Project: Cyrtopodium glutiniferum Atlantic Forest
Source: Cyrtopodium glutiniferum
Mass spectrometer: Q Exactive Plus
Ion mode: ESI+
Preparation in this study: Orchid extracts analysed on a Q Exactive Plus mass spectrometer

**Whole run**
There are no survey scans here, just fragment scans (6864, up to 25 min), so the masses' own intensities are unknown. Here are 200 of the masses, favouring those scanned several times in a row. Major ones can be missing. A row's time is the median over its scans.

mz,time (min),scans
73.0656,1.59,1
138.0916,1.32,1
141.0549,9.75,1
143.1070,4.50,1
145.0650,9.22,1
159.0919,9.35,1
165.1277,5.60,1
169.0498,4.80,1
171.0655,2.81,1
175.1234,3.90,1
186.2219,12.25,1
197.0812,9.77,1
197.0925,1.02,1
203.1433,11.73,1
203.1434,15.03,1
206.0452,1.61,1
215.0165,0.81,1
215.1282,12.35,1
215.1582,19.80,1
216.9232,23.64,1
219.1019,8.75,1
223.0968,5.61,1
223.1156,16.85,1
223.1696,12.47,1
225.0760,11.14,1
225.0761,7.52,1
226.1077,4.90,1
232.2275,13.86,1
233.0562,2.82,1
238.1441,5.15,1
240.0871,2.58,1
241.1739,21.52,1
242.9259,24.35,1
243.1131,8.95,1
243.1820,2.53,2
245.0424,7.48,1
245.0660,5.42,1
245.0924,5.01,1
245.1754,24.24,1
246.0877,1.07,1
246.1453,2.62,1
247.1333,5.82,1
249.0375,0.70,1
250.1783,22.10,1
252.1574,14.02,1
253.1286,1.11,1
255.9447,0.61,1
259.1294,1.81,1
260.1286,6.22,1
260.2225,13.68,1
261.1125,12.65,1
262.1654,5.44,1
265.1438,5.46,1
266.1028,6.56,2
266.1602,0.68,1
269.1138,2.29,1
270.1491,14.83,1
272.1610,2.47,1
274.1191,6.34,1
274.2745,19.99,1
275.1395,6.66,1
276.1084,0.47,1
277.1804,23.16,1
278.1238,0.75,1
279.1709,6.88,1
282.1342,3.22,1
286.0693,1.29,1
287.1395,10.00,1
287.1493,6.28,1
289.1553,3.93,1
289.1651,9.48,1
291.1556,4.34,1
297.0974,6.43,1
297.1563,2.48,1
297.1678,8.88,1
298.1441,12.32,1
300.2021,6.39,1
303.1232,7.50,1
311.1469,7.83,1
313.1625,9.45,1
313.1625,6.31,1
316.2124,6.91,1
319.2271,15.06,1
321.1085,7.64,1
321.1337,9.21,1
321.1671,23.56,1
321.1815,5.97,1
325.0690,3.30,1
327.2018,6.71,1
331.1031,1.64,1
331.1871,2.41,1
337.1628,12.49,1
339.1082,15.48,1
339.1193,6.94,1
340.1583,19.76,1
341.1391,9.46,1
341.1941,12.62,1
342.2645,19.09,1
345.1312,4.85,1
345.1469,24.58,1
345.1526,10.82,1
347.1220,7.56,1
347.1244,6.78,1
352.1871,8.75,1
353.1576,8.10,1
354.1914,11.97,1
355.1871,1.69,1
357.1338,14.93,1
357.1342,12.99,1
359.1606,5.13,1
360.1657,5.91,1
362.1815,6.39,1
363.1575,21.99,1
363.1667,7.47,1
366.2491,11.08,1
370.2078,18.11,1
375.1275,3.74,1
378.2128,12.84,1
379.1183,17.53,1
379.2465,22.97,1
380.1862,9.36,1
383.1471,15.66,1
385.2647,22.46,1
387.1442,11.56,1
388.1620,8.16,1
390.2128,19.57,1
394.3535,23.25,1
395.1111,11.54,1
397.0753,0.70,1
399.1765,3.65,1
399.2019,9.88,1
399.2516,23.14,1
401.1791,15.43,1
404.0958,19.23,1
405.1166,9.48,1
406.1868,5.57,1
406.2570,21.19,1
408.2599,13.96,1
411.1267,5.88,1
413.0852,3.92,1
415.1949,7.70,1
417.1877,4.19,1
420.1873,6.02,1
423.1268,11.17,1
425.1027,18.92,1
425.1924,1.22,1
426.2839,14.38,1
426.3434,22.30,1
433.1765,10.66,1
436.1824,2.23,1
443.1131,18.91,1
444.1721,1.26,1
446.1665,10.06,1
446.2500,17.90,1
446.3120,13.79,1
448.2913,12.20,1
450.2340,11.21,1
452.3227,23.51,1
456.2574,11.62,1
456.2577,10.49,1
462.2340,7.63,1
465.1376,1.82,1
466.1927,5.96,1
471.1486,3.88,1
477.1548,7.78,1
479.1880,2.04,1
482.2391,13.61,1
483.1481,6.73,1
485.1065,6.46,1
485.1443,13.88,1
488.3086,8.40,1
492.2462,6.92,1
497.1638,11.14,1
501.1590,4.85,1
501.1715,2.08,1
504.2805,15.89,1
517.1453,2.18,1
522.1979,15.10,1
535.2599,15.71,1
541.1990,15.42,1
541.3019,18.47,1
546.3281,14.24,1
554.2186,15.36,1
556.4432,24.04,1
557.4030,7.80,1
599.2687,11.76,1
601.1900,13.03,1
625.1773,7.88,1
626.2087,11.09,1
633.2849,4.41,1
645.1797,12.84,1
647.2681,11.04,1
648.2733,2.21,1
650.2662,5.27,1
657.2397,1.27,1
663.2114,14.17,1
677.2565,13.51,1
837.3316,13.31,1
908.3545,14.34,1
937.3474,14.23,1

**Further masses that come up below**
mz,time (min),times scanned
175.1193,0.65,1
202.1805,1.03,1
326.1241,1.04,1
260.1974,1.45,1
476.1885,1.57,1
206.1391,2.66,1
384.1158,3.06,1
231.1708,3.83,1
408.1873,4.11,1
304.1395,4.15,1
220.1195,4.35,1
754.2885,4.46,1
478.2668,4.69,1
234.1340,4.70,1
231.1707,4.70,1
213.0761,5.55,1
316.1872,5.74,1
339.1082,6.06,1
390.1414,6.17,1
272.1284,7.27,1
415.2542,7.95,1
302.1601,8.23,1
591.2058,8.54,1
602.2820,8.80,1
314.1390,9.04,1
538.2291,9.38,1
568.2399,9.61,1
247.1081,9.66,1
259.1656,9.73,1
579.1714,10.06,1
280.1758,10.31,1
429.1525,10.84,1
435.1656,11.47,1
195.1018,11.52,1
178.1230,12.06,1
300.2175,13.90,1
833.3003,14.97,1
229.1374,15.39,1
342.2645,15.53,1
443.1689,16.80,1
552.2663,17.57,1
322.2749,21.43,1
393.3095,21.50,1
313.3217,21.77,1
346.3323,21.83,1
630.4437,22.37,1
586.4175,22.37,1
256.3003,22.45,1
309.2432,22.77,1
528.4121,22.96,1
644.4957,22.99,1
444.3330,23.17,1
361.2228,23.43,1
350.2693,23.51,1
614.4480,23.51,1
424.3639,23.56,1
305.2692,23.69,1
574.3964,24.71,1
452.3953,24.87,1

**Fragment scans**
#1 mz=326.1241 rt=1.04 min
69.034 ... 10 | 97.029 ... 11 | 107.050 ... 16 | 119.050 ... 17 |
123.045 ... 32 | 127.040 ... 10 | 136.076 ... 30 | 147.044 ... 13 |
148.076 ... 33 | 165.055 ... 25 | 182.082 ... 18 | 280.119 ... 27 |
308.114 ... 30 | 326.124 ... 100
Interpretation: [M+H-H2O]+ of C15H21NO8; probably N-Fructosyl tyrosine, O=C(O)C(Cc1ccc(O)cc1)NCC1(O)OC(CO)C(O)C1O or a near isomer. Confidence 0.72.
Candidates for C15H21NO8 [M+H-H2O]+, with the chance of each: N-Fructosyl tyrosine, O=C(O)C(Cc1ccc(O)cc1)NCC1(O)OC(CO)C(O)C1O: 25% | N-(1-deoxy-fructopyranos-1-yl)-tyrosine betaine, O=C(O)C(Cc1ccc(O)cc1)NCC1(O)OCC(O)C(O)C1O: 12% | O=C(O)C(Cc1ccc(O)cc1)NCC(=O)C(O)C(O)C(O)CO: 8% | O=C(O)C(Cc1ccc(O)cc1)NC1(CO)OC(CO)C(O)C1O: 7% | not listed: 48%
Assigned peaks: 69.034: C4H5O+ | 97.029: C5H5O2+ | 107.050: C7H7O+ | 119.050: C8H7O+ | 123.045: C7H7O2+ | 127.040: C6H7O3+ | 136.076: C8H10NO+ | 147.044: C9H7O2+ | 148.076: C9H10NO+ | 165.055: C9H9O3+ | 182.082: C9H12NO3+ | 280.119: C14H18NO5+ | 308.114: C15H18NO6+ | 326.124: C15H20NO7+ (precursor)

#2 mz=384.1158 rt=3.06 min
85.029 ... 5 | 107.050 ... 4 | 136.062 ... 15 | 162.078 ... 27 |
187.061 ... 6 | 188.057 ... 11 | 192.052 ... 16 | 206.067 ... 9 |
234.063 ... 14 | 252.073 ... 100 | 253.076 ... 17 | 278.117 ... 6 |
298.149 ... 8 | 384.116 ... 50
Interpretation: C14H17N5O8, [M+H]+: S-N6-succinyladenosine or an isomer (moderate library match). O=C(O)CC(Nc1ncnc2c1ncn2C1OC(CO)C(O)C1O)C(=O)O.
Assigned peaks: 85.029: C4H5O2+ | 136.062: C5H6N5+ | 252.073: C9H10N5O4+ | 384.116: C14H18N5O8+ (precursor)

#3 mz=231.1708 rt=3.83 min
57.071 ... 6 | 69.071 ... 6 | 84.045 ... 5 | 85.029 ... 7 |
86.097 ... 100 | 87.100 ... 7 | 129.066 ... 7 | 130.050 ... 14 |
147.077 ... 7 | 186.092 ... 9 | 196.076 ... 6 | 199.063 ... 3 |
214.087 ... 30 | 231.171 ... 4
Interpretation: Tentatively ValylIsoleucine, CCC(C)C(NC(=O)C(N)C(C)C)C(=O)O or a related isomer (C11H22N2O3, [M+H]+). Confidence 0.54. Likely class: Carboxylic acids and derivatives.
Assigned peaks: 57.071: C4H9+ | 69.071: C5H9+ | 84.045: C4H6NO+ | 85.029: C4H5O2+ | 86.097: C5H12N+ | 129.066: C5H9N2O2+ | 130.050: C5H8NO3+ | 147.077: C5H11N2O3+ | 231.171: C11H23N2O3+ (precursor)

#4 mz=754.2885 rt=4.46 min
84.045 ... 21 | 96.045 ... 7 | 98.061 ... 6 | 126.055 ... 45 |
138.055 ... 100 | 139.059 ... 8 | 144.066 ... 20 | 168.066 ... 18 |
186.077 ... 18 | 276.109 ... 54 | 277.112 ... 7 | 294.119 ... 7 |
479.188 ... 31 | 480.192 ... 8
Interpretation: Tentatively CC(=O)NC1C(OC2C(CO)OC(O)C(NC(C)=O)C2OC(C)C(=O)O)OC(CO)C(OC2OC(CO)C(O)C(OC(C)C(=O)O)C2NC(C)=O)C1O or a related isomer (C30H49N3O20, [M+H-H2O]+). Confidence 0.52.
Candidates for C30H49N3O20 [M+H-H2O]+, with the chance of each: CC(=O)NC1C(OC2C(CO)OC(O)C(NC(C)=O)C2OC(C)C(=O)O)OC(CO)C(OC2OC(CO)C(O)C(OC(C)C(=O)O)C2NC(C)=O)C1O: 17% | not listed: 83%
Assigned peaks: 84.045: C4H6NO+ | 96.045: C5H6NO+ | 98.061: C5H8NO+ | 126.055: C6H8NO2+ | 138.055: C7H8NO2+ | 144.066: C6H10NO3+ | 168.066: C8H10NO3+ | 186.077: C8H12NO4+ | 276.109: C11H18NO7+ | 294.119: C11H20NO8+ | 479.188: C19H31N2O12+

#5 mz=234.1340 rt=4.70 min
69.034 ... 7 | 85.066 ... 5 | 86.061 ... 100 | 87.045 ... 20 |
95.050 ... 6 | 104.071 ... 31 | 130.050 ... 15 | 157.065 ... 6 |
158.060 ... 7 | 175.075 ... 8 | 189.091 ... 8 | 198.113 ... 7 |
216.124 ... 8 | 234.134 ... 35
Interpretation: [M+H]+, C10H19NO5, CC(C)(CO)C(O)C(=O)NCCCC(=O)O, Hopantenic acid [level 2].
Assigned peaks: 69.034: C4H5O+ | 85.066: C5H9O+ | 86.061: C4H8NO+ | 87.045: C4H7O2+ | 95.050: C6H7O+ | 104.071: C4H10NO2+ | 130.050: C5H8NO3+ | 198.113: C10H16NO3+ | 216.124: C10H18NO4+ | 234.134: C10H20NO5+ (precursor)

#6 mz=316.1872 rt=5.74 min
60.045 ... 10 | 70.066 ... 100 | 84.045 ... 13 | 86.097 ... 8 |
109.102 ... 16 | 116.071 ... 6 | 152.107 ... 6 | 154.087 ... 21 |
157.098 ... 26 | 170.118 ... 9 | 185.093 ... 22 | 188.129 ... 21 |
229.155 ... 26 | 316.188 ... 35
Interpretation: Tentatively Ser-Pro-Ile, CCC(C)C(NC(=O)C1CCCN1C(=O)C(N)CO)C(=O)O or a related isomer (C14H25N3O5, [M+H]+). Confidence 0.50.
Assigned peaks: 60.045: C2H6NO+ | 70.066: C4H8N+ | 84.045: C4H6NO+ | 86.097: C5H12N+ | 109.102: C8H13+ | 116.071: C5H10NO2+ | 152.107: C9H14NO+ | 154.087: C8H12NO2+ | 157.098: C7H13N2O2+ | 170.118: C9H16NO2+ | 185.093: C8H13N2O3+ | 188.129: C9H18NO3+ | 229.155: C11H21N2O3+ | 316.188: C14H26N3O5+ (precursor)

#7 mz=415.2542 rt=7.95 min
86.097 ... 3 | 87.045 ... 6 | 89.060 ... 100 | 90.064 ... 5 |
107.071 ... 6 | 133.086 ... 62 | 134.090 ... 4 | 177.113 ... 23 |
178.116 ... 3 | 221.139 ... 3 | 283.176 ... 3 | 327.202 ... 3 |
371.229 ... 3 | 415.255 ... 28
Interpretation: Nonaethylene glycol, C18H38O10, [M+H]+, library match (level 2). SMILES OCCOCCOCCOCCOCCOCCOCCOCCOCCO.
Assigned peaks: 87.045: C4H7O2+ | 89.060: C4H9O2+ | 107.071: C4H11O3+ | 133.086: C6H13O3+ | 177.113: C8H17O4+ | 221.139: C10H21O5+ | 283.176: C12H27O7+ | 371.229: C16H35O9+ | 415.255: C18H39O10+ (precursor)

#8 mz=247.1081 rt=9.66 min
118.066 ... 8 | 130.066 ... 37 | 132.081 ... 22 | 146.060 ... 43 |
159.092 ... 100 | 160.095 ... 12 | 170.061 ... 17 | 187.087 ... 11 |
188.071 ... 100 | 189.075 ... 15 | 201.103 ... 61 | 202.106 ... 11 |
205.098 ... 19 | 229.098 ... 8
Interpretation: [M+H]+ of N-Acetyltryptophan (C13H14N2O3); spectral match. CC(=O)NC(Cc1c[nH]c2ccccc12)C(=O)O.
Assigned peaks: 118.066: C8H8N+ | 130.066: C9H8N+ indolylmethyl (quinolinium) | 132.081: C9H10N+ | 146.060: C9H8NO+ | 159.092: C10H11N2+ tryptophan immonium | 170.061: C11H8NO+ | 187.087: C11H11N2O+ | 188.071: C11H10NO2+ | 201.103: C12H13N2O+ | 205.098: C11H13N2O2+ | 229.098: C13H13N2O2+

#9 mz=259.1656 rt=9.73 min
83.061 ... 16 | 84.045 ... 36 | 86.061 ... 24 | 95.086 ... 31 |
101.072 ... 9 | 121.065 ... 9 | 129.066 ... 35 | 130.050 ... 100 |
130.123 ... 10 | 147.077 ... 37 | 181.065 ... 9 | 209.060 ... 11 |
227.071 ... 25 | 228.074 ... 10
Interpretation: Tentatively 4-methylhexanoylglutamine, CCC(C)CCC(=O)NC(CCC(N)=O)C(=O)O or a related isomer (C12H22N2O4, [M+H]+). Confidence 0.52.
Assigned peaks: 83.061: C4H7N2+ | 84.045: C4H6NO+ | 86.061: C4H8NO+ | 95.086: C7H11+ | 101.072: C4H9N2O+ | 121.065: C8H9O+ | 129.066: C5H9N2O2+ | 130.050: C5H8NO3+ | 130.123: C7H16NO+ | 147.077: C5H11N2O3+

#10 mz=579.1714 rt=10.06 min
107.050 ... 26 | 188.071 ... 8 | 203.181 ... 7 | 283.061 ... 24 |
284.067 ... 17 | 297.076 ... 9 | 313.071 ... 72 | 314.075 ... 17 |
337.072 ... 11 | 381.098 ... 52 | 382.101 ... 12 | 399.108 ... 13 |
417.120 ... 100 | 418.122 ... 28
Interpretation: [M+H]+ of C27H30O14; probably CC1OC(Oc2cc(O)c3c(=O)cc(-c4ccc(O)cc4)oc3c2C2OC(CO)C(O)C(O)C2O)C(O)C(O)C1O or a near isomer. Confidence 0.89. Likely class: Flavonoids.
Assigned peaks: 107.050: C7H7O+ | 203.181: C15H23+ | 283.061: C16H11O5+ | 313.071: C17H13O6+ | 337.072: C19H13O6+ | 417.120: C21H21O9+

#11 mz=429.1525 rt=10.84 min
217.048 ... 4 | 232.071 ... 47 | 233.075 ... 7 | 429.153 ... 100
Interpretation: Tentatively COc1cc(C(O)C(CO)Oc2c(OC)cc(C=CCO)cc2OC)ccc1O (C21H26O8, [M+Na]+). Confidence 0.60.
Candidates for C21H26O8 [M+Na]+, with the chance of each: COc1cc(C(O)C(CO)Oc2c(OC)cc(C=CCO)cc2OC)ccc1O: 60% | COc1ccc(C(O)C(CO)Oc2c(OC)cc(C=CCO)cc2OC)cc1O: 4% | not listed: 36%
Assigned peaks: 217.048: C10H10NaO4+ | 232.071: C11H13NaO4+• | 429.153: C21H26NaO8+ (precursor)

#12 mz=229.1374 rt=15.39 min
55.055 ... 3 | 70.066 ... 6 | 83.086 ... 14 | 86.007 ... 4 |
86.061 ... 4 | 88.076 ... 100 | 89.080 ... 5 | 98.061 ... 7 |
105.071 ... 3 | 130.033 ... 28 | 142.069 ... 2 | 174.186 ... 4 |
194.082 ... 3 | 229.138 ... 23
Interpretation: Likely N-cyclohexylmorpholine-4-carbothioamide, S=C(NC1CCCCC1)N1CCOCC1 (C11H20N2OS, [M+H]+). Confidence 0.72. Likely class: Oxazinanes.
Candidates for C11H20N2OS [M+H]+, with the chance of each: N-cyclohexylmorpholine-4-carbothioamide, S=C(NC1CCCCC1)N1CCOCC1: 72% | not listed: 28%
Assigned peaks: 70.066: C4H8N+ | 83.086: C6H11+ | 86.007: C3H4NS+ | 88.076: C4H10NO+ | 98.061: C5H8NO+ | 130.033: C5H8NOS+ | 229.138: C11H21N2OS+ (precursor)

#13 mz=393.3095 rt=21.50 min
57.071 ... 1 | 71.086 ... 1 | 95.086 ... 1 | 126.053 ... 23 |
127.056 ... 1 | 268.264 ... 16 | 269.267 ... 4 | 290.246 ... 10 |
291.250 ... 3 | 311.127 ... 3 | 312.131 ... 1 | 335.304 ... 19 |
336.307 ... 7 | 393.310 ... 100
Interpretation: [M+Na]+ of C21H42N2O3; probably Myristamidopropyl betaine, CCCCCCCCCCCCCC(=O)NCCC[N+](C)(C)CC(=O)[O-] or a near isomer. Confidence 0.71. Likely class: Carboxylic acids and derivatives.
Assigned peaks: 57.071: C4H9+ | 71.086: C5H11+ | 95.086: C7H11+ | 126.053: C4H9NNaO2+ | 268.264: C17H34NO+ | 290.246: C17H33NNaO+ | 335.304: C19H40N2NaO+ | 393.310: C21H42N2NaO3+ (precursor)

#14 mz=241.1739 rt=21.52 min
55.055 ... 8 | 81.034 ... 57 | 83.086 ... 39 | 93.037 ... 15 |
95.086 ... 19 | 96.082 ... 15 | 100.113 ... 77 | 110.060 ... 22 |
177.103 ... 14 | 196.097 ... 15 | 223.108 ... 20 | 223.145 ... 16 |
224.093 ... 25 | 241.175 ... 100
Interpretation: Likely N,N'-Dicyclohexylthiourea, S=C(NC1CCCCC1)NC1CCCCC1 (C13H24N2S, [M+H]+).

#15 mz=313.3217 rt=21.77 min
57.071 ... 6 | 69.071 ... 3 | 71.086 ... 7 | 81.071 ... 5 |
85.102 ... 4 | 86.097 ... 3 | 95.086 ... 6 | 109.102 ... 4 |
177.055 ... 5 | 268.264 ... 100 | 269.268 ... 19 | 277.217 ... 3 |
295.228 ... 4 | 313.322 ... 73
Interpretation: [M+H]+ of C19H40N2O; probably N-[3-(dimethylamino)propyl]tetradecanamide, CCCCCCCCCCCCCC(=O)NCCCN(C)C or a near isomer. Confidence 0.78.
Assigned peaks: 57.071: C4H9+ | 71.086: C5H11+ | 81.071: C6H9+ | 85.102: C6H13+ | 95.086: C7H11+ | 109.102: C8H13+ | 268.264: C17H34NO+ | 313.322: C19H41N2O+ (precursor)

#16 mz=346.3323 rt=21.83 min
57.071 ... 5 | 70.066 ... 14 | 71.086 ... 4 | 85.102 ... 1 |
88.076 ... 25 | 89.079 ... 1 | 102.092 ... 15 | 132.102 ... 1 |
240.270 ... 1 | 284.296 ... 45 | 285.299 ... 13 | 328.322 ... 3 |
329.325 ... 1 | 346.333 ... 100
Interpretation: Tentatively 2-[2-(2-hydroxyethoxy)ethyl-tetradecylamino]ethanol, CCCCCCCCCCCCCCN(CCO)CCOCCO or a related isomer (C20H43NO3, [M+H]+). Confidence 0.54.
Assigned peaks: 57.071: C4H9+ | 70.066: C4H8N+ | 71.086: C5H11+ | 88.076: C4H10NO+ | 102.092: C5H12NO+ | 284.296: C18H38NO+ | 328.322: C20H42NO2+ | 346.333: C20H44NO3+ (precursor)

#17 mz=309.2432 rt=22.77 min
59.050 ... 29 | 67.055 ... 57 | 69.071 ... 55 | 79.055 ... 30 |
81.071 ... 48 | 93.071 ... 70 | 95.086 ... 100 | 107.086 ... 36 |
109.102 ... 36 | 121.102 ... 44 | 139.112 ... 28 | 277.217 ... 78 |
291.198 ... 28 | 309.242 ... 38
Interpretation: A weak lead: FA 18:3;O methyl ester, C19H32O3, [M+H]+. Confidence 0.61.
Assigned peaks: 59.050: C3H7O+ | 67.055: C5H7+ | 69.071: C5H9+ | 79.055: C6H7+ | 81.071: C6H9+ | 93.071: C7H9+ | 95.086: C7H11+ | 107.086: C8H11+ | 109.102: C8H13+ | 121.102: C9H13+ | 139.112: C9H15O+ | 277.217: C18H29O2+ | 309.242: C19H33O3+ (precursor)

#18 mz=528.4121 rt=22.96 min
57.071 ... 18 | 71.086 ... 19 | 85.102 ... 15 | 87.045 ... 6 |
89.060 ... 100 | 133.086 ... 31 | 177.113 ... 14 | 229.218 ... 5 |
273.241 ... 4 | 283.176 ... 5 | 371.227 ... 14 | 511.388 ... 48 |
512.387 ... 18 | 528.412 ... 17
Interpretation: Tentatively CCCCCCCCCCOCCOCCOCCOCCOCCOCCOCCOCCO or a related isomer (C26H54O9, [M+NH4]+). Confidence 0.69. Likely class: Organooxygen compounds.
Assigned peaks: 57.071: C4H9+ | 71.086: C5H11+ | 85.102: C6H13+ | 87.045: C4H7O2+ | 89.060: C4H9O2+ | 133.086: C6H13O3+ | 177.113: C8H17O4+ | 229.218: C14H29O2+ | 283.176: C12H27O7+ | 511.388: C26H55O9+ | 528.412: C26H58NO9+ (precursor)

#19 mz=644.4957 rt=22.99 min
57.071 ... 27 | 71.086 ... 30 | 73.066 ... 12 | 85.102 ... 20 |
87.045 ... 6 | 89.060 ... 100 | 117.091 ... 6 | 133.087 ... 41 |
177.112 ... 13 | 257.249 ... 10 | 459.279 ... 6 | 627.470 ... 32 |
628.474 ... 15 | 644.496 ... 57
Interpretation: Tentatively CCCCCCCCCCCCOCCOCCOCCOCCOCCOCCOCCOCCOCCOCCO or a related isomer (C32H66O11, [M+NH4]+). Confidence 0.52. Likely class: Organooxygen compounds.
Assigned peaks: 57.071: C4H9+ | 71.086: C5H11+ | 73.066: C4H9O+ | 85.102: C6H13+ | 87.045: C4H7O2+ | 89.060: C4H9O2+ | 117.091: C6H13O2+ | 133.087: C6H13O3+ | 177.112: C8H17O4+ | 257.249: C16H33O2+ | 627.470: C32H67O11+ | 644.496: C32H70NO11+ (precursor)

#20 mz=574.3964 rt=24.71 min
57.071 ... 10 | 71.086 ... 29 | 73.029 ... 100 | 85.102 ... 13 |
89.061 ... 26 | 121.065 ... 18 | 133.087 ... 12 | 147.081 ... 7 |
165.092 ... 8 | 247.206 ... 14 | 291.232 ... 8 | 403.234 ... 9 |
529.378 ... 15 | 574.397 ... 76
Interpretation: Tentatively CCCCCCCCCc1ccc(OCCOCCOCCOCCOCCOCCOCCC(=O)O)cc1 or a related isomer (C30H52O9, [M+NH4]+). Confidence 0.52.
Candidates for C30H52O9 [M+NH4]+, with the chance of each: CCCCCCCCCc1ccc(OCCOCCOCCOCCOCCOCCOCCC(=O)O)cc1: 21% | CCCCCCCCCc1ccc(OCCOCCOCCOCCOCCOCCOCCOC=O)cc1 (in silico): 5% | not listed: 74%
Assigned peaks: 57.071: C4H9+ | 71.086: C5H11+ | 73.029: C3H5O2+ | 85.102: C6H13+ | 89.061: C4H9O2+ | 121.065: C8H9O+ | 133.087: C6H13O3+ | 147.081: C10H11O+ | 165.092: C10H13O2+ | 247.206: C17H27O+ | 291.232: C19H31O2+ | 403.234: C20H35O8+ | 529.378: C29H53O8+ | 574.397: C30H56NO9+ (precursor)

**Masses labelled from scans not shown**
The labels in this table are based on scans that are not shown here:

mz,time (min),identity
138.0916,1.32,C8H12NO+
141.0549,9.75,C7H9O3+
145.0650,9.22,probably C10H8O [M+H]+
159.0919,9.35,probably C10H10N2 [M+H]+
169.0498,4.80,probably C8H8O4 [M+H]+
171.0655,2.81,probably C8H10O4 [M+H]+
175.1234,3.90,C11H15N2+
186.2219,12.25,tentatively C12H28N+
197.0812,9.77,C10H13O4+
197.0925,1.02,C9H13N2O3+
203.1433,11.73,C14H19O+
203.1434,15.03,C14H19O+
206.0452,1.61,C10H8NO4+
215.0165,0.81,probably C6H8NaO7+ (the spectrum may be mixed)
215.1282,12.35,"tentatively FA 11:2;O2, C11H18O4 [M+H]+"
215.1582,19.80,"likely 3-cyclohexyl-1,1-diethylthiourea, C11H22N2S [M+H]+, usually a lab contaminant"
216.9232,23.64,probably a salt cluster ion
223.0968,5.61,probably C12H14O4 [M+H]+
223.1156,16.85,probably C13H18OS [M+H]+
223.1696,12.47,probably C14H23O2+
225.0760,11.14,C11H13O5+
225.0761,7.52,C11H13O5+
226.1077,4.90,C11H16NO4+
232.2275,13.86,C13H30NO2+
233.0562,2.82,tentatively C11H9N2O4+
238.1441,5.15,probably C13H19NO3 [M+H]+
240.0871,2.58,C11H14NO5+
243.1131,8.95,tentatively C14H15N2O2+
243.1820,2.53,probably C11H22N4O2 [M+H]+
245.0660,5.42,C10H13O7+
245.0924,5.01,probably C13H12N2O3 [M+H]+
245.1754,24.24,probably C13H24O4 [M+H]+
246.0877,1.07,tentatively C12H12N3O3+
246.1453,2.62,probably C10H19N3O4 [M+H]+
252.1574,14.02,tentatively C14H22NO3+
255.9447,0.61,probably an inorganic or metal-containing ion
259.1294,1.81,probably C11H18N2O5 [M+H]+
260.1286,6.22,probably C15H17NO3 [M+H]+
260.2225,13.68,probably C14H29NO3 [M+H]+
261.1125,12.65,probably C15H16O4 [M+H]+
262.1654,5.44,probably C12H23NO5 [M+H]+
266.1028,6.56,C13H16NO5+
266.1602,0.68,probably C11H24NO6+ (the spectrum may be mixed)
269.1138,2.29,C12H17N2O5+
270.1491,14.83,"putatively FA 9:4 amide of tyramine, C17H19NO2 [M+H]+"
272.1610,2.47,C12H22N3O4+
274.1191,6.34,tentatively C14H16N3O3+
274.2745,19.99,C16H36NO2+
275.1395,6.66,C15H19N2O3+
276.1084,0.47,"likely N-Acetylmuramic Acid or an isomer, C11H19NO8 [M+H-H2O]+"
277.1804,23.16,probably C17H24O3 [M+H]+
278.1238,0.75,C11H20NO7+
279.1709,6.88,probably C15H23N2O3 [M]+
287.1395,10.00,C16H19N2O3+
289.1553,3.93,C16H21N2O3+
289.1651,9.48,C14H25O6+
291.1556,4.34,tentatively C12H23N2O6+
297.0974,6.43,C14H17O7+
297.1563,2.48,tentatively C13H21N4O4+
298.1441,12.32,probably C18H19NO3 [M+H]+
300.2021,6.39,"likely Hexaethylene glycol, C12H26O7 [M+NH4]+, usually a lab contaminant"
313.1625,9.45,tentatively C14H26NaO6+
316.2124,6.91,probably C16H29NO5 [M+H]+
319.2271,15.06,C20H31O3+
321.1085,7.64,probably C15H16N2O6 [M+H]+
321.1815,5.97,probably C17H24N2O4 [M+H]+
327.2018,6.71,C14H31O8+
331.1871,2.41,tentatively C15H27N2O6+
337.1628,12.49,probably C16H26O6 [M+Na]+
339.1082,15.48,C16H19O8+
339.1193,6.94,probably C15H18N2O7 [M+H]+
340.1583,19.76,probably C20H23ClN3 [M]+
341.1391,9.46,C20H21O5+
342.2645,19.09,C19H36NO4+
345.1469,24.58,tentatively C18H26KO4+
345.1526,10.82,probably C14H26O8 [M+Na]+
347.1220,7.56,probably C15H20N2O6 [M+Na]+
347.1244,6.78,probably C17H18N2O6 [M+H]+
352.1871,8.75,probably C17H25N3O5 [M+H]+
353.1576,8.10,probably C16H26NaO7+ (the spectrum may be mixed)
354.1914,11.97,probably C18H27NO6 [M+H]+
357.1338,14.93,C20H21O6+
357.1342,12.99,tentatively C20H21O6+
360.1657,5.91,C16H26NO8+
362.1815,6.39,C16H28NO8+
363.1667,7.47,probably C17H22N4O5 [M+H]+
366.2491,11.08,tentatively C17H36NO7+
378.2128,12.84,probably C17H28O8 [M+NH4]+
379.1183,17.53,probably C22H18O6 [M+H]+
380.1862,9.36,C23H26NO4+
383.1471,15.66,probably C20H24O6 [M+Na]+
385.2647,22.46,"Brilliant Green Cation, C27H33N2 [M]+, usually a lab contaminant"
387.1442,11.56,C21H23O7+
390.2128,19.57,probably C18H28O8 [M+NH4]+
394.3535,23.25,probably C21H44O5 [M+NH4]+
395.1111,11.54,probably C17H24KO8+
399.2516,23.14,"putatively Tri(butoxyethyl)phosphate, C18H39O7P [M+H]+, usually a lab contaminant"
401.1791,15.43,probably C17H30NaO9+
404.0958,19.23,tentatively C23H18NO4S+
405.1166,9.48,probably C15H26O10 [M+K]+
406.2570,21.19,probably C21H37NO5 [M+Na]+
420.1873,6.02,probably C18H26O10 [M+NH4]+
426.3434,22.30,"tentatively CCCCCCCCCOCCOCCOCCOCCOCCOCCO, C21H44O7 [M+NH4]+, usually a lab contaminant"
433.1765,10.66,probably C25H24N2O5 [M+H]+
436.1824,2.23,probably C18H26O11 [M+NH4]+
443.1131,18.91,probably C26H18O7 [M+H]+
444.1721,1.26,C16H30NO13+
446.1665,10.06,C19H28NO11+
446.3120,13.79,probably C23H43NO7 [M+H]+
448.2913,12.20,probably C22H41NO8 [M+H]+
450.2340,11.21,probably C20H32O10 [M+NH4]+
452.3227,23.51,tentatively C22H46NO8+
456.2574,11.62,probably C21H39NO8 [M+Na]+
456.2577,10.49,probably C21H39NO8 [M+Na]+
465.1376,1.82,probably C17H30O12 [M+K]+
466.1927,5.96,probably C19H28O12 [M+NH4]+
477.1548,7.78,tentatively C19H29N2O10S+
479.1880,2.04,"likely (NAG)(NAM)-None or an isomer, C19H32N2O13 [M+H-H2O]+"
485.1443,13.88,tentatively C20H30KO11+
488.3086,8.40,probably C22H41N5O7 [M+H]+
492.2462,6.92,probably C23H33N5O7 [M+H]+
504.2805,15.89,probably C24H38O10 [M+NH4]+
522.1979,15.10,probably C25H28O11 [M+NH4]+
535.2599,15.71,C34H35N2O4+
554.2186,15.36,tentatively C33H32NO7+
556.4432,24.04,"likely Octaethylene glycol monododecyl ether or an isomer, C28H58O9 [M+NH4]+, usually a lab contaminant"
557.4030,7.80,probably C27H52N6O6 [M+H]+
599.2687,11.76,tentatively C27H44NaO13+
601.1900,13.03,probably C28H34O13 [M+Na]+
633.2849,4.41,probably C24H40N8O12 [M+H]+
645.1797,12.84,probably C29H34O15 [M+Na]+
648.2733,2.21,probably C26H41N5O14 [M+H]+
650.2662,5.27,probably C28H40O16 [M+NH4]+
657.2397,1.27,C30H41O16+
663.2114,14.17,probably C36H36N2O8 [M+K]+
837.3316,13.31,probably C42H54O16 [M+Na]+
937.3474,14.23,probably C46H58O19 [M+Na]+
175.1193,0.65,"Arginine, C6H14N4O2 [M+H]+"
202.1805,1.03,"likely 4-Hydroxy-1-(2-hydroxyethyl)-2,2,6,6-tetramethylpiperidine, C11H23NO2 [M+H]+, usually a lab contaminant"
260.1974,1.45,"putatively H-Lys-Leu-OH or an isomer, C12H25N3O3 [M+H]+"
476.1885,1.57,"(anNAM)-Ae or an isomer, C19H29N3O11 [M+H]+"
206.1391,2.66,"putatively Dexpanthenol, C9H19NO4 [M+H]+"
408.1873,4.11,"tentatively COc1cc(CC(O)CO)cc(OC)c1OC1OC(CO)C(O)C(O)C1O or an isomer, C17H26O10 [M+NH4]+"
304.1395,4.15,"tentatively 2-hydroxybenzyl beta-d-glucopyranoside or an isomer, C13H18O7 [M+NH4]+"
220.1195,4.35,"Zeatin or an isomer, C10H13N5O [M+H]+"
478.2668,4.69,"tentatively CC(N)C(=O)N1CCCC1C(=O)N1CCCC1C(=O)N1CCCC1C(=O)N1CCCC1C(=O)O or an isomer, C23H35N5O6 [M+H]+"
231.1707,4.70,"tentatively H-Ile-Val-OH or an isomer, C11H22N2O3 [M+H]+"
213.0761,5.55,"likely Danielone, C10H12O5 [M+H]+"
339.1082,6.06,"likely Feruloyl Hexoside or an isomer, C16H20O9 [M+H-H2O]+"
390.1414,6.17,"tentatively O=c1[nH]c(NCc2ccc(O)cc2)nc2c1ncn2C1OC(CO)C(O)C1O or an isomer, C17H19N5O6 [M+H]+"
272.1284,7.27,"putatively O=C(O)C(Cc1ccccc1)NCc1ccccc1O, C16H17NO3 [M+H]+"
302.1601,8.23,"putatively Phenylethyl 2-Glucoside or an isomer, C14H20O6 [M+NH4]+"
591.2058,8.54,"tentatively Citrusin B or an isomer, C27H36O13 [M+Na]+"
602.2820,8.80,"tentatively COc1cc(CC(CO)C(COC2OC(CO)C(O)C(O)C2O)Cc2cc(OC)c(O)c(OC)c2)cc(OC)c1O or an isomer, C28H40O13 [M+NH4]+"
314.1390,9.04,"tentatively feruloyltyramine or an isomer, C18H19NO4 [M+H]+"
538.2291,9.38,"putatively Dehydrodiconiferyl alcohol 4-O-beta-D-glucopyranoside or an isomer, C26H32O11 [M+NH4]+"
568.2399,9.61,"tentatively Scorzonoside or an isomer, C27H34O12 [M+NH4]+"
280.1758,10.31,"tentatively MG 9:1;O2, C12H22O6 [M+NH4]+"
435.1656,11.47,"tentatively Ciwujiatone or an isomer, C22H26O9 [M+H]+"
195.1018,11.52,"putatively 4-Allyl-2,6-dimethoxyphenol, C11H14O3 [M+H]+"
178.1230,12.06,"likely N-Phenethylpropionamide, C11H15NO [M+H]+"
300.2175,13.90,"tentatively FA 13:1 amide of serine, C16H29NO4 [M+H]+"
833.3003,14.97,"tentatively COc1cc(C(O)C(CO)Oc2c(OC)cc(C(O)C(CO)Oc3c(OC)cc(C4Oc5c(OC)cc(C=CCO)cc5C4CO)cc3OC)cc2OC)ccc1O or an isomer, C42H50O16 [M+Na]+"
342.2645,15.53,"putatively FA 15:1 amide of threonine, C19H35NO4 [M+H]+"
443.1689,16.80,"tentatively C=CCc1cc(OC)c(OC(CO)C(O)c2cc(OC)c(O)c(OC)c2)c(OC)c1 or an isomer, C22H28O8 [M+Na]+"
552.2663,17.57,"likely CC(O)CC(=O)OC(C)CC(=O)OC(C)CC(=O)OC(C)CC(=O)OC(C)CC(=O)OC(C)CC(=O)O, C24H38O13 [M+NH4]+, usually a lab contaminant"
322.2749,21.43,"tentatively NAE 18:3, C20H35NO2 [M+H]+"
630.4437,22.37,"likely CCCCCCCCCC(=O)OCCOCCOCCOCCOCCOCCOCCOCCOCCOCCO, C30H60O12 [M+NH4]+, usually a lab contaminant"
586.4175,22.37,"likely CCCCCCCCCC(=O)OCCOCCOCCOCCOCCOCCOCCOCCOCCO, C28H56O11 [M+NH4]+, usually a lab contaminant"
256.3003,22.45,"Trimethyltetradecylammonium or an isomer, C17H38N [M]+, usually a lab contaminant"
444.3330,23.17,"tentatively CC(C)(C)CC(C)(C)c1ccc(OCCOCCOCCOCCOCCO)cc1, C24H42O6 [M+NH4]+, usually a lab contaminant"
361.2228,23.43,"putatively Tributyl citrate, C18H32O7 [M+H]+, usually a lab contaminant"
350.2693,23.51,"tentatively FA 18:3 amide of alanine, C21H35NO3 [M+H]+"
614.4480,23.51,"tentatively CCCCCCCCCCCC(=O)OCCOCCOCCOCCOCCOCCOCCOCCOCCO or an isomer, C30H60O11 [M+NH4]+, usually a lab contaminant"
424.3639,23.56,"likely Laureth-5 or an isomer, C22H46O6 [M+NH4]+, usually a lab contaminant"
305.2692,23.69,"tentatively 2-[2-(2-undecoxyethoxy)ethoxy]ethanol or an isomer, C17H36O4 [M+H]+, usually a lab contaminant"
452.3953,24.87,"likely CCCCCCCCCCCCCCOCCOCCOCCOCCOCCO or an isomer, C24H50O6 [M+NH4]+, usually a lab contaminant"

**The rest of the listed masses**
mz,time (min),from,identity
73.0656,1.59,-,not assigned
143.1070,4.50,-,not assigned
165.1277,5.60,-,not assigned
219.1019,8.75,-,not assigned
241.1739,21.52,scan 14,"likely N,N'-Dicyclohexylthiourea, C13H24N2S [M+H]+, usually a lab contaminant"
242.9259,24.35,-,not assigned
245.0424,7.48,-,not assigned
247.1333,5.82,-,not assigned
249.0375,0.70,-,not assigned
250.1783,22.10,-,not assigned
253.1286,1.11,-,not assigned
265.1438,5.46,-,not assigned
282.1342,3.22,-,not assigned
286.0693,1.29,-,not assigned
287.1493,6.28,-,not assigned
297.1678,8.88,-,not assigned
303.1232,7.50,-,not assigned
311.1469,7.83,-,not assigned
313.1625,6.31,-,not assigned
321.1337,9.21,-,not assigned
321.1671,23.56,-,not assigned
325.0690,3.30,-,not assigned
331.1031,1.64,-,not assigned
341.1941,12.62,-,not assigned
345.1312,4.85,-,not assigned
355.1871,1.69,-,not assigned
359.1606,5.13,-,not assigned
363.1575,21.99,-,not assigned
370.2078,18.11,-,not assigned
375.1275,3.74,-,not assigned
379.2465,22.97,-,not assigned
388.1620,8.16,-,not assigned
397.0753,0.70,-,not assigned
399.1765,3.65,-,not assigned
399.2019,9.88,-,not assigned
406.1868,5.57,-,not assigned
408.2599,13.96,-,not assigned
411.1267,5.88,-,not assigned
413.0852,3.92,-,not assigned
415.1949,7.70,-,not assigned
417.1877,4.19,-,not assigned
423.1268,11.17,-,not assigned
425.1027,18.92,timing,probably [M+H-H2O]+ of the molecule that gives 443.1131 (C26H18O7)
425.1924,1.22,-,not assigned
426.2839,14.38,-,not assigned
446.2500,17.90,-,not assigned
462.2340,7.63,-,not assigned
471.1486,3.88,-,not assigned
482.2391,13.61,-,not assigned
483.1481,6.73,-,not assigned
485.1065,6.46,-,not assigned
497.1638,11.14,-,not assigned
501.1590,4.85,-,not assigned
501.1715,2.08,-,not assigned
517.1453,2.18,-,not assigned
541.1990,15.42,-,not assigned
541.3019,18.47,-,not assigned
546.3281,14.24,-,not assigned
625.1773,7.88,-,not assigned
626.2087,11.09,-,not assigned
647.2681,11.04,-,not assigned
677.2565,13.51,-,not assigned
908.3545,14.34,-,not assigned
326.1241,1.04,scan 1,"likely N-Fructosyl tyrosine or an isomer, C15H21NO8 [M+H-H2O]+"
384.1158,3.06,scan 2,"tentatively S-N6-succinyladenosine or an isomer, C14H17N5O8 [M+H]+"
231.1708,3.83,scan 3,"tentatively ValylIsoleucine or an isomer, C11H22N2O3 [M+H]+"
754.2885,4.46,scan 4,"tentatively CC(=O)NC1C(OC2C(CO)OC(O)C(NC(C)=O)C2OC(C)C(=O)O)OC(CO)C(OC2OC(CO)C(O)C(OC(C)C(=O)O)C2NC(C)=O)C1O or an isomer, C30H49N3O20 [M+H-H2O]+"
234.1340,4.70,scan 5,"putatively Hopantenic acid, C10H19NO5 [M+H]+"
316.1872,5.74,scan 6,"tentatively Ser-Pro-Ile or an isomer, C14H25N3O5 [M+H]+"
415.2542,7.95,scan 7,"putatively Nonaethylene glycol, C18H38O10 [M+H]+, usually a lab contaminant"
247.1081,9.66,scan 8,"putatively N-Acetyltryptophan, C13H14N2O3 [M+H]+"
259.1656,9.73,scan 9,"tentatively 4-methylhexanoylglutamine or an isomer, C12H22N2O4 [M+H]+"
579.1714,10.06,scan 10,"likely CC1OC(Oc2cc(O)c3c(=O)cc(-c4ccc(O)cc4)oc3c2C2OC(CO)C(O)C(O)C2O)C(O)C(O)C1O or an isomer, C27H30O14 [M+H]+"
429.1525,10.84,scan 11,"tentatively COc1cc(C(O)C(CO)Oc2c(OC)cc(C=CCO)cc2OC)ccc1O, C21H26O8 [M+Na]+"
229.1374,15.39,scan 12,"likely N-cyclohexylmorpholine-4-carbothioamide, C11H20N2OS [M+H]+, usually a lab contaminant"
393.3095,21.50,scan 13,"likely Myristamidopropyl betaine or an isomer, C21H42N2O3 [M+Na]+, usually a lab contaminant"
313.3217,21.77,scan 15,"likely N-[3-(dimethylamino)propyl]tetradecanamide or an isomer, C19H40N2O [M+H]+, usually a lab contaminant"
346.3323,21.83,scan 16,"tentatively 2-[2-(2-hydroxyethoxy)ethyl-tetradecylamino]ethanol or an isomer, C20H43NO3 [M+H]+, usually a lab contaminant"
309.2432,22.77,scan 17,"tentatively FA 18:3;O methyl ester, C19H32O3 [M+H]+"
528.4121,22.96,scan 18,"tentatively CCCCCCCCCCOCCOCCOCCOCCOCCOCCOCCOCCO or an isomer, C26H54O9 [M+NH4]+, usually a lab contaminant"
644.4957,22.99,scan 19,"tentatively CCCCCCCCCCCCOCCOCCOCCOCCOCCOCCOCCOCCOCCOCCO or an isomer, C32H66O11 [M+NH4]+, usually a lab contaminant"
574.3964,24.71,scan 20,"tentatively CCCCCCCCCc1ccc(OCCOCCOCCOCCOCCOCCOCCC(=O)O)cc1 or an isomer, C30H52O9 [M+NH4]+, usually a lab contaminant"

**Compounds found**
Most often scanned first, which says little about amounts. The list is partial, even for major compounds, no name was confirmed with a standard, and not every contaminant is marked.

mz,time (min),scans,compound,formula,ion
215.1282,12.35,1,tentatively FA 11:2;O2,C11H18O4,[M+H]+
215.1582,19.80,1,"likely 3-cyclohexyl-1,1-diethylthiourea, usually a lab contaminant",C11H22N2S,[M+H]+
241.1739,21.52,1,"likely N,N'-Dicyclohexylthiourea, usually a lab contaminant",C13H24N2S,[M+H]+
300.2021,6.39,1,"likely Hexaethylene glycol, usually a lab contaminant",C12H26O7,[M+NH4]+
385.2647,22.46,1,"Brilliant Green Cation, usually a lab contaminant",C27H33N2,[M]+
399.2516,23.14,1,"putatively Tri(butoxyethyl)phosphate, usually a lab contaminant",C18H39O7P,[M+H]+
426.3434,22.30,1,"tentatively CCCCCCCCCOCCOCCOCCOCCOCCOCCO, usually a lab contaminant",C21H44O7,[M+NH4]+
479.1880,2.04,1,likely (NAG)(NAM)-None or an isomer,C19H32N2O13,[M+H-H2O]+
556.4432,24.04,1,"likely Octaethylene glycol monododecyl ether or an isomer, usually a lab contaminant",C28H58O9,[M+NH4]+
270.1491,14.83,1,putatively FA 9:4 amide of tyramine,C17H19NO2,[M+H]+
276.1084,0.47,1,likely N-Acetylmuramic Acid or an isomer,C11H19NO8,[M+H-H2O]+
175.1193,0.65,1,Arginine,C6H14N4O2,[M+H]+
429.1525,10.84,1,tentatively COc1cc(C(O)C(CO)Oc2c(OC)cc(C=CCO)cc2OC)ccc1O,C21H26O8,[M+Na]+
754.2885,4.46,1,tentatively CC(=O)NC1C(OC2C(CO)OC(O)C(NC(C)=O)C2OC(C)C(=O)O)OC(CO)C(OC2OC(CO)C(O)C(OC(C)C(=O)O)C2NC(C)=O)C1O or an isomer,C30H49N3O20,[M+H-H2O]+
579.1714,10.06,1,likely CC1OC(Oc2cc(O)c3c(=O)cc(-c4ccc(O)cc4)oc3c2C2OC(CO)C(O)C(O)C2O)C(O)C(O)C1O or an isomer,C27H30O14,[M+H]+
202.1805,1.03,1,"likely 4-Hydroxy-1-(2-hydroxyethyl)-2,2,6,6-tetramethylpiperidine, usually a lab contaminant",C11H23NO2,[M+H]+
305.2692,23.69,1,"tentatively 2-[2-(2-undecoxyethoxy)ethoxy]ethanol or an isomer, usually a lab contaminant",C17H36O4,[M+H]+
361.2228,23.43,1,"putatively Tributyl citrate, usually a lab contaminant",C18H32O7,[M+H]+
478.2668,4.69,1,tentatively CC(N)C(=O)N1CCCC1C(=O)N1CCCC1C(=O)N1CCCC1C(=O)N1CCCC1C(=O)O or an isomer,C23H35N5O6,[M+H]+
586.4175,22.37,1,"likely CCCCCCCCCC(=O)OCCOCCOCCOCCOCCOCCOCCOCCOCCO, usually a lab contaminant",C28H56O11,[M+NH4]+
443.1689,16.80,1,tentatively C=CCc1cc(OC)c(OC(CO)C(O)c2cc(OC)c(O)c(OC)c2)c(OC)c1 or an isomer,C22H28O8,[M+Na]+
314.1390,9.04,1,tentatively feruloyltyramine or an isomer,C18H19NO4,[M+H]+
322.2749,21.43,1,tentatively NAE 18:3,C20H35NO2,[M+H]+
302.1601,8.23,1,putatively Phenylethyl 2-Glucoside or an isomer,C14H20O6,[M+NH4]+
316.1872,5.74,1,tentatively Ser-Pro-Ile or an isomer,C14H25N3O5,[M+H]+
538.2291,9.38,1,putatively Dehydrodiconiferyl alcohol 4-O-beta-D-glucopyranoside or an isomer,C26H32O11,[M+NH4]+
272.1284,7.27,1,putatively O=C(O)C(Cc1ccccc1)NCc1ccccc1O,C16H17NO3,[M+H]+
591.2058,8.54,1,tentatively Citrusin B or an isomer,C27H36O13,[M+Na]+
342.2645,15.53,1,putatively FA 15:1 amide of threonine,C19H35NO4,[M+H]+
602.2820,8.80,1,tentatively COc1cc(CC(CO)C(COC2OC(CO)C(O)C(O)C2O)Cc2cc(OC)c(O)c(OC)c2)cc(OC)c1O or an isomer,C28H40O13,[M+NH4]+
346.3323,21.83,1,"tentatively 2-[2-(2-hydroxyethoxy)ethyl-tetradecylamino]ethanol or an isomer, usually a lab contaminant",C20H43NO3,[M+H]+
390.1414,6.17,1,tentatively O=c1[nH]c(NCc2ccc(O)cc2)nc2c1ncn2C1OC(CO)C(O)C1O or an isomer,C17H19N5O6,[M+H]+
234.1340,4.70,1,putatively Hopantenic acid,C10H19NO5,[M+H]+
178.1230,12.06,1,likely N-Phenethylpropionamide,C11H15NO,[M+H]+
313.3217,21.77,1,"likely N-[3-(dimethylamino)propyl]tetradecanamide or an isomer, usually a lab contaminant",C19H40N2O,[M+H]+
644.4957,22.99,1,"tentatively CCCCCCCCCCCCOCCOCCOCCOCCOCCOCCOCCOCCOCCOCCO or an isomer, usually a lab contaminant",C32H66O11,[M+NH4]+
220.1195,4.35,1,Zeatin or an isomer,C10H13N5O,[M+H]+
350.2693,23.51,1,tentatively FA 18:3 amide of alanine,C21H35NO3,[M+H]+
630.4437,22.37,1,"likely CCCCCCCCCC(=O)OCCOCCOCCOCCOCCOCCOCCOCCOCCOCCO, usually a lab contaminant",C30H60O12,[M+NH4]+
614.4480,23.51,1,"tentatively CCCCCCCCCCCC(=O)OCCOCCOCCOCCOCCOCCOCCOCCOCCO or an isomer, usually a lab contaminant",C30H60O11,[M+NH4]+
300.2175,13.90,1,tentatively FA 13:1 amide of serine,C16H29NO4,[M+H]+
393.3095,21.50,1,"likely Myristamidopropyl betaine or an isomer, usually a lab contaminant",C21H42N2O3,[M+Na]+
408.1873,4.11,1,tentatively COc1cc(CC(O)CO)cc(OC)c1OC1OC(CO)C(O)C(O)C1O or an isomer,C17H26O10,[M+NH4]+
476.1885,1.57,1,(anNAM)-Ae or an isomer,C19H29N3O11,[M+H]+
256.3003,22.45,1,"Trimethyltetradecylammonium or an isomer, usually a lab contaminant",C17H38N,[M]+
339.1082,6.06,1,likely Feruloyl Hexoside or an isomer,C16H20O9,[M+H-H2O]+
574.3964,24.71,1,"tentatively CCCCCCCCCc1ccc(OCCOCCOCCOCCOCCOCCOCCC(=O)O)cc1 or an isomer, usually a lab contaminant",C30H52O9,[M+NH4]+
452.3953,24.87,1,"likely CCCCCCCCCCCCCCOCCOCCOCCOCCOCCO or an isomer, usually a lab contaminant",C24H50O6,[M+NH4]+
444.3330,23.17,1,"tentatively CC(C)(C)CC(C)(C)c1ccc(OCCOCCOCCOCCOCCO)cc1, usually a lab contaminant",C24H42O6,[M+NH4]+
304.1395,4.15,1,tentatively 2-hydroxybenzyl beta-d-glucopyranoside or an isomer,C13H18O7,[M+NH4]+
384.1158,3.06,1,tentatively S-N6-succinyladenosine or an isomer,C14H17N5O8,[M+H]+
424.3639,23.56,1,"likely Laureth-5 or an isomer, usually a lab contaminant",C22H46O6,[M+NH4]+
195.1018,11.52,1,"putatively 4-Allyl-2,6-dimethoxyphenol",C11H14O3,[M+H]+
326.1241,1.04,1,likely N-Fructosyl tyrosine or an isomer,C15H21NO8,[M+H-H2O]+
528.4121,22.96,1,"tentatively CCCCCCCCCCOCCOCCOCCOCCOCCOCCOCCOCCO or an isomer, usually a lab contaminant",C26H54O9,[M+NH4]+
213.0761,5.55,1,likely Danielone,C10H12O5,[M+H]+
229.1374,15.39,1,"likely N-cyclohexylmorpholine-4-carbothioamide, usually a lab contaminant",C11H20N2OS,[M+H]+
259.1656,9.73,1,tentatively 4-methylhexanoylglutamine or an isomer,C12H22N2O4,[M+H]+
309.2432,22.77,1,tentatively FA 18:3;O methyl ester,C19H32O3,[M+H]+
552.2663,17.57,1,"likely CC(O)CC(=O)OC(C)CC(=O)OC(C)CC(=O)OC(C)CC(=O)OC(C)CC(=O)OC(C)CC(=O)O, usually a lab contaminant",C24H38O13,[M+NH4]+
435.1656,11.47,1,tentatively Ciwujiatone or an isomer,C22H26O9,[M+H]+
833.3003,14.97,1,tentatively COc1cc(C(O)C(CO)Oc2c(OC)cc(C(O)C(CO)Oc3c(OC)cc(C4Oc5c(OC)cc(C=CCO)cc5C4CO)cc3OC)cc2OC)ccc1O or an isomer,C42H50O16,[M+Na]+
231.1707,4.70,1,tentatively H-Ile-Val-OH or an isomer,C11H22N2O3,[M+H]+
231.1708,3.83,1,tentatively ValylIsoleucine or an isomer,C11H22N2O3,[M+H]+
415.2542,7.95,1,"putatively Nonaethylene glycol, usually a lab contaminant",C18H38O10,[M+H]+
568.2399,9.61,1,tentatively Scorzonoside or an isomer,C27H34O12,[M+NH4]+
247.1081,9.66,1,putatively N-Acetyltryptophan,C13H14N2O3,[M+H]+
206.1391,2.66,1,putatively Dexpanthenol,C9H19NO4,[M+H]+
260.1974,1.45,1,putatively H-Lys-Leu-OH or an isomer,C12H25N3O3,[M+H]+
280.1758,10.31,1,tentatively MG 9:1;O2,C12H22O6,[M+NH4]+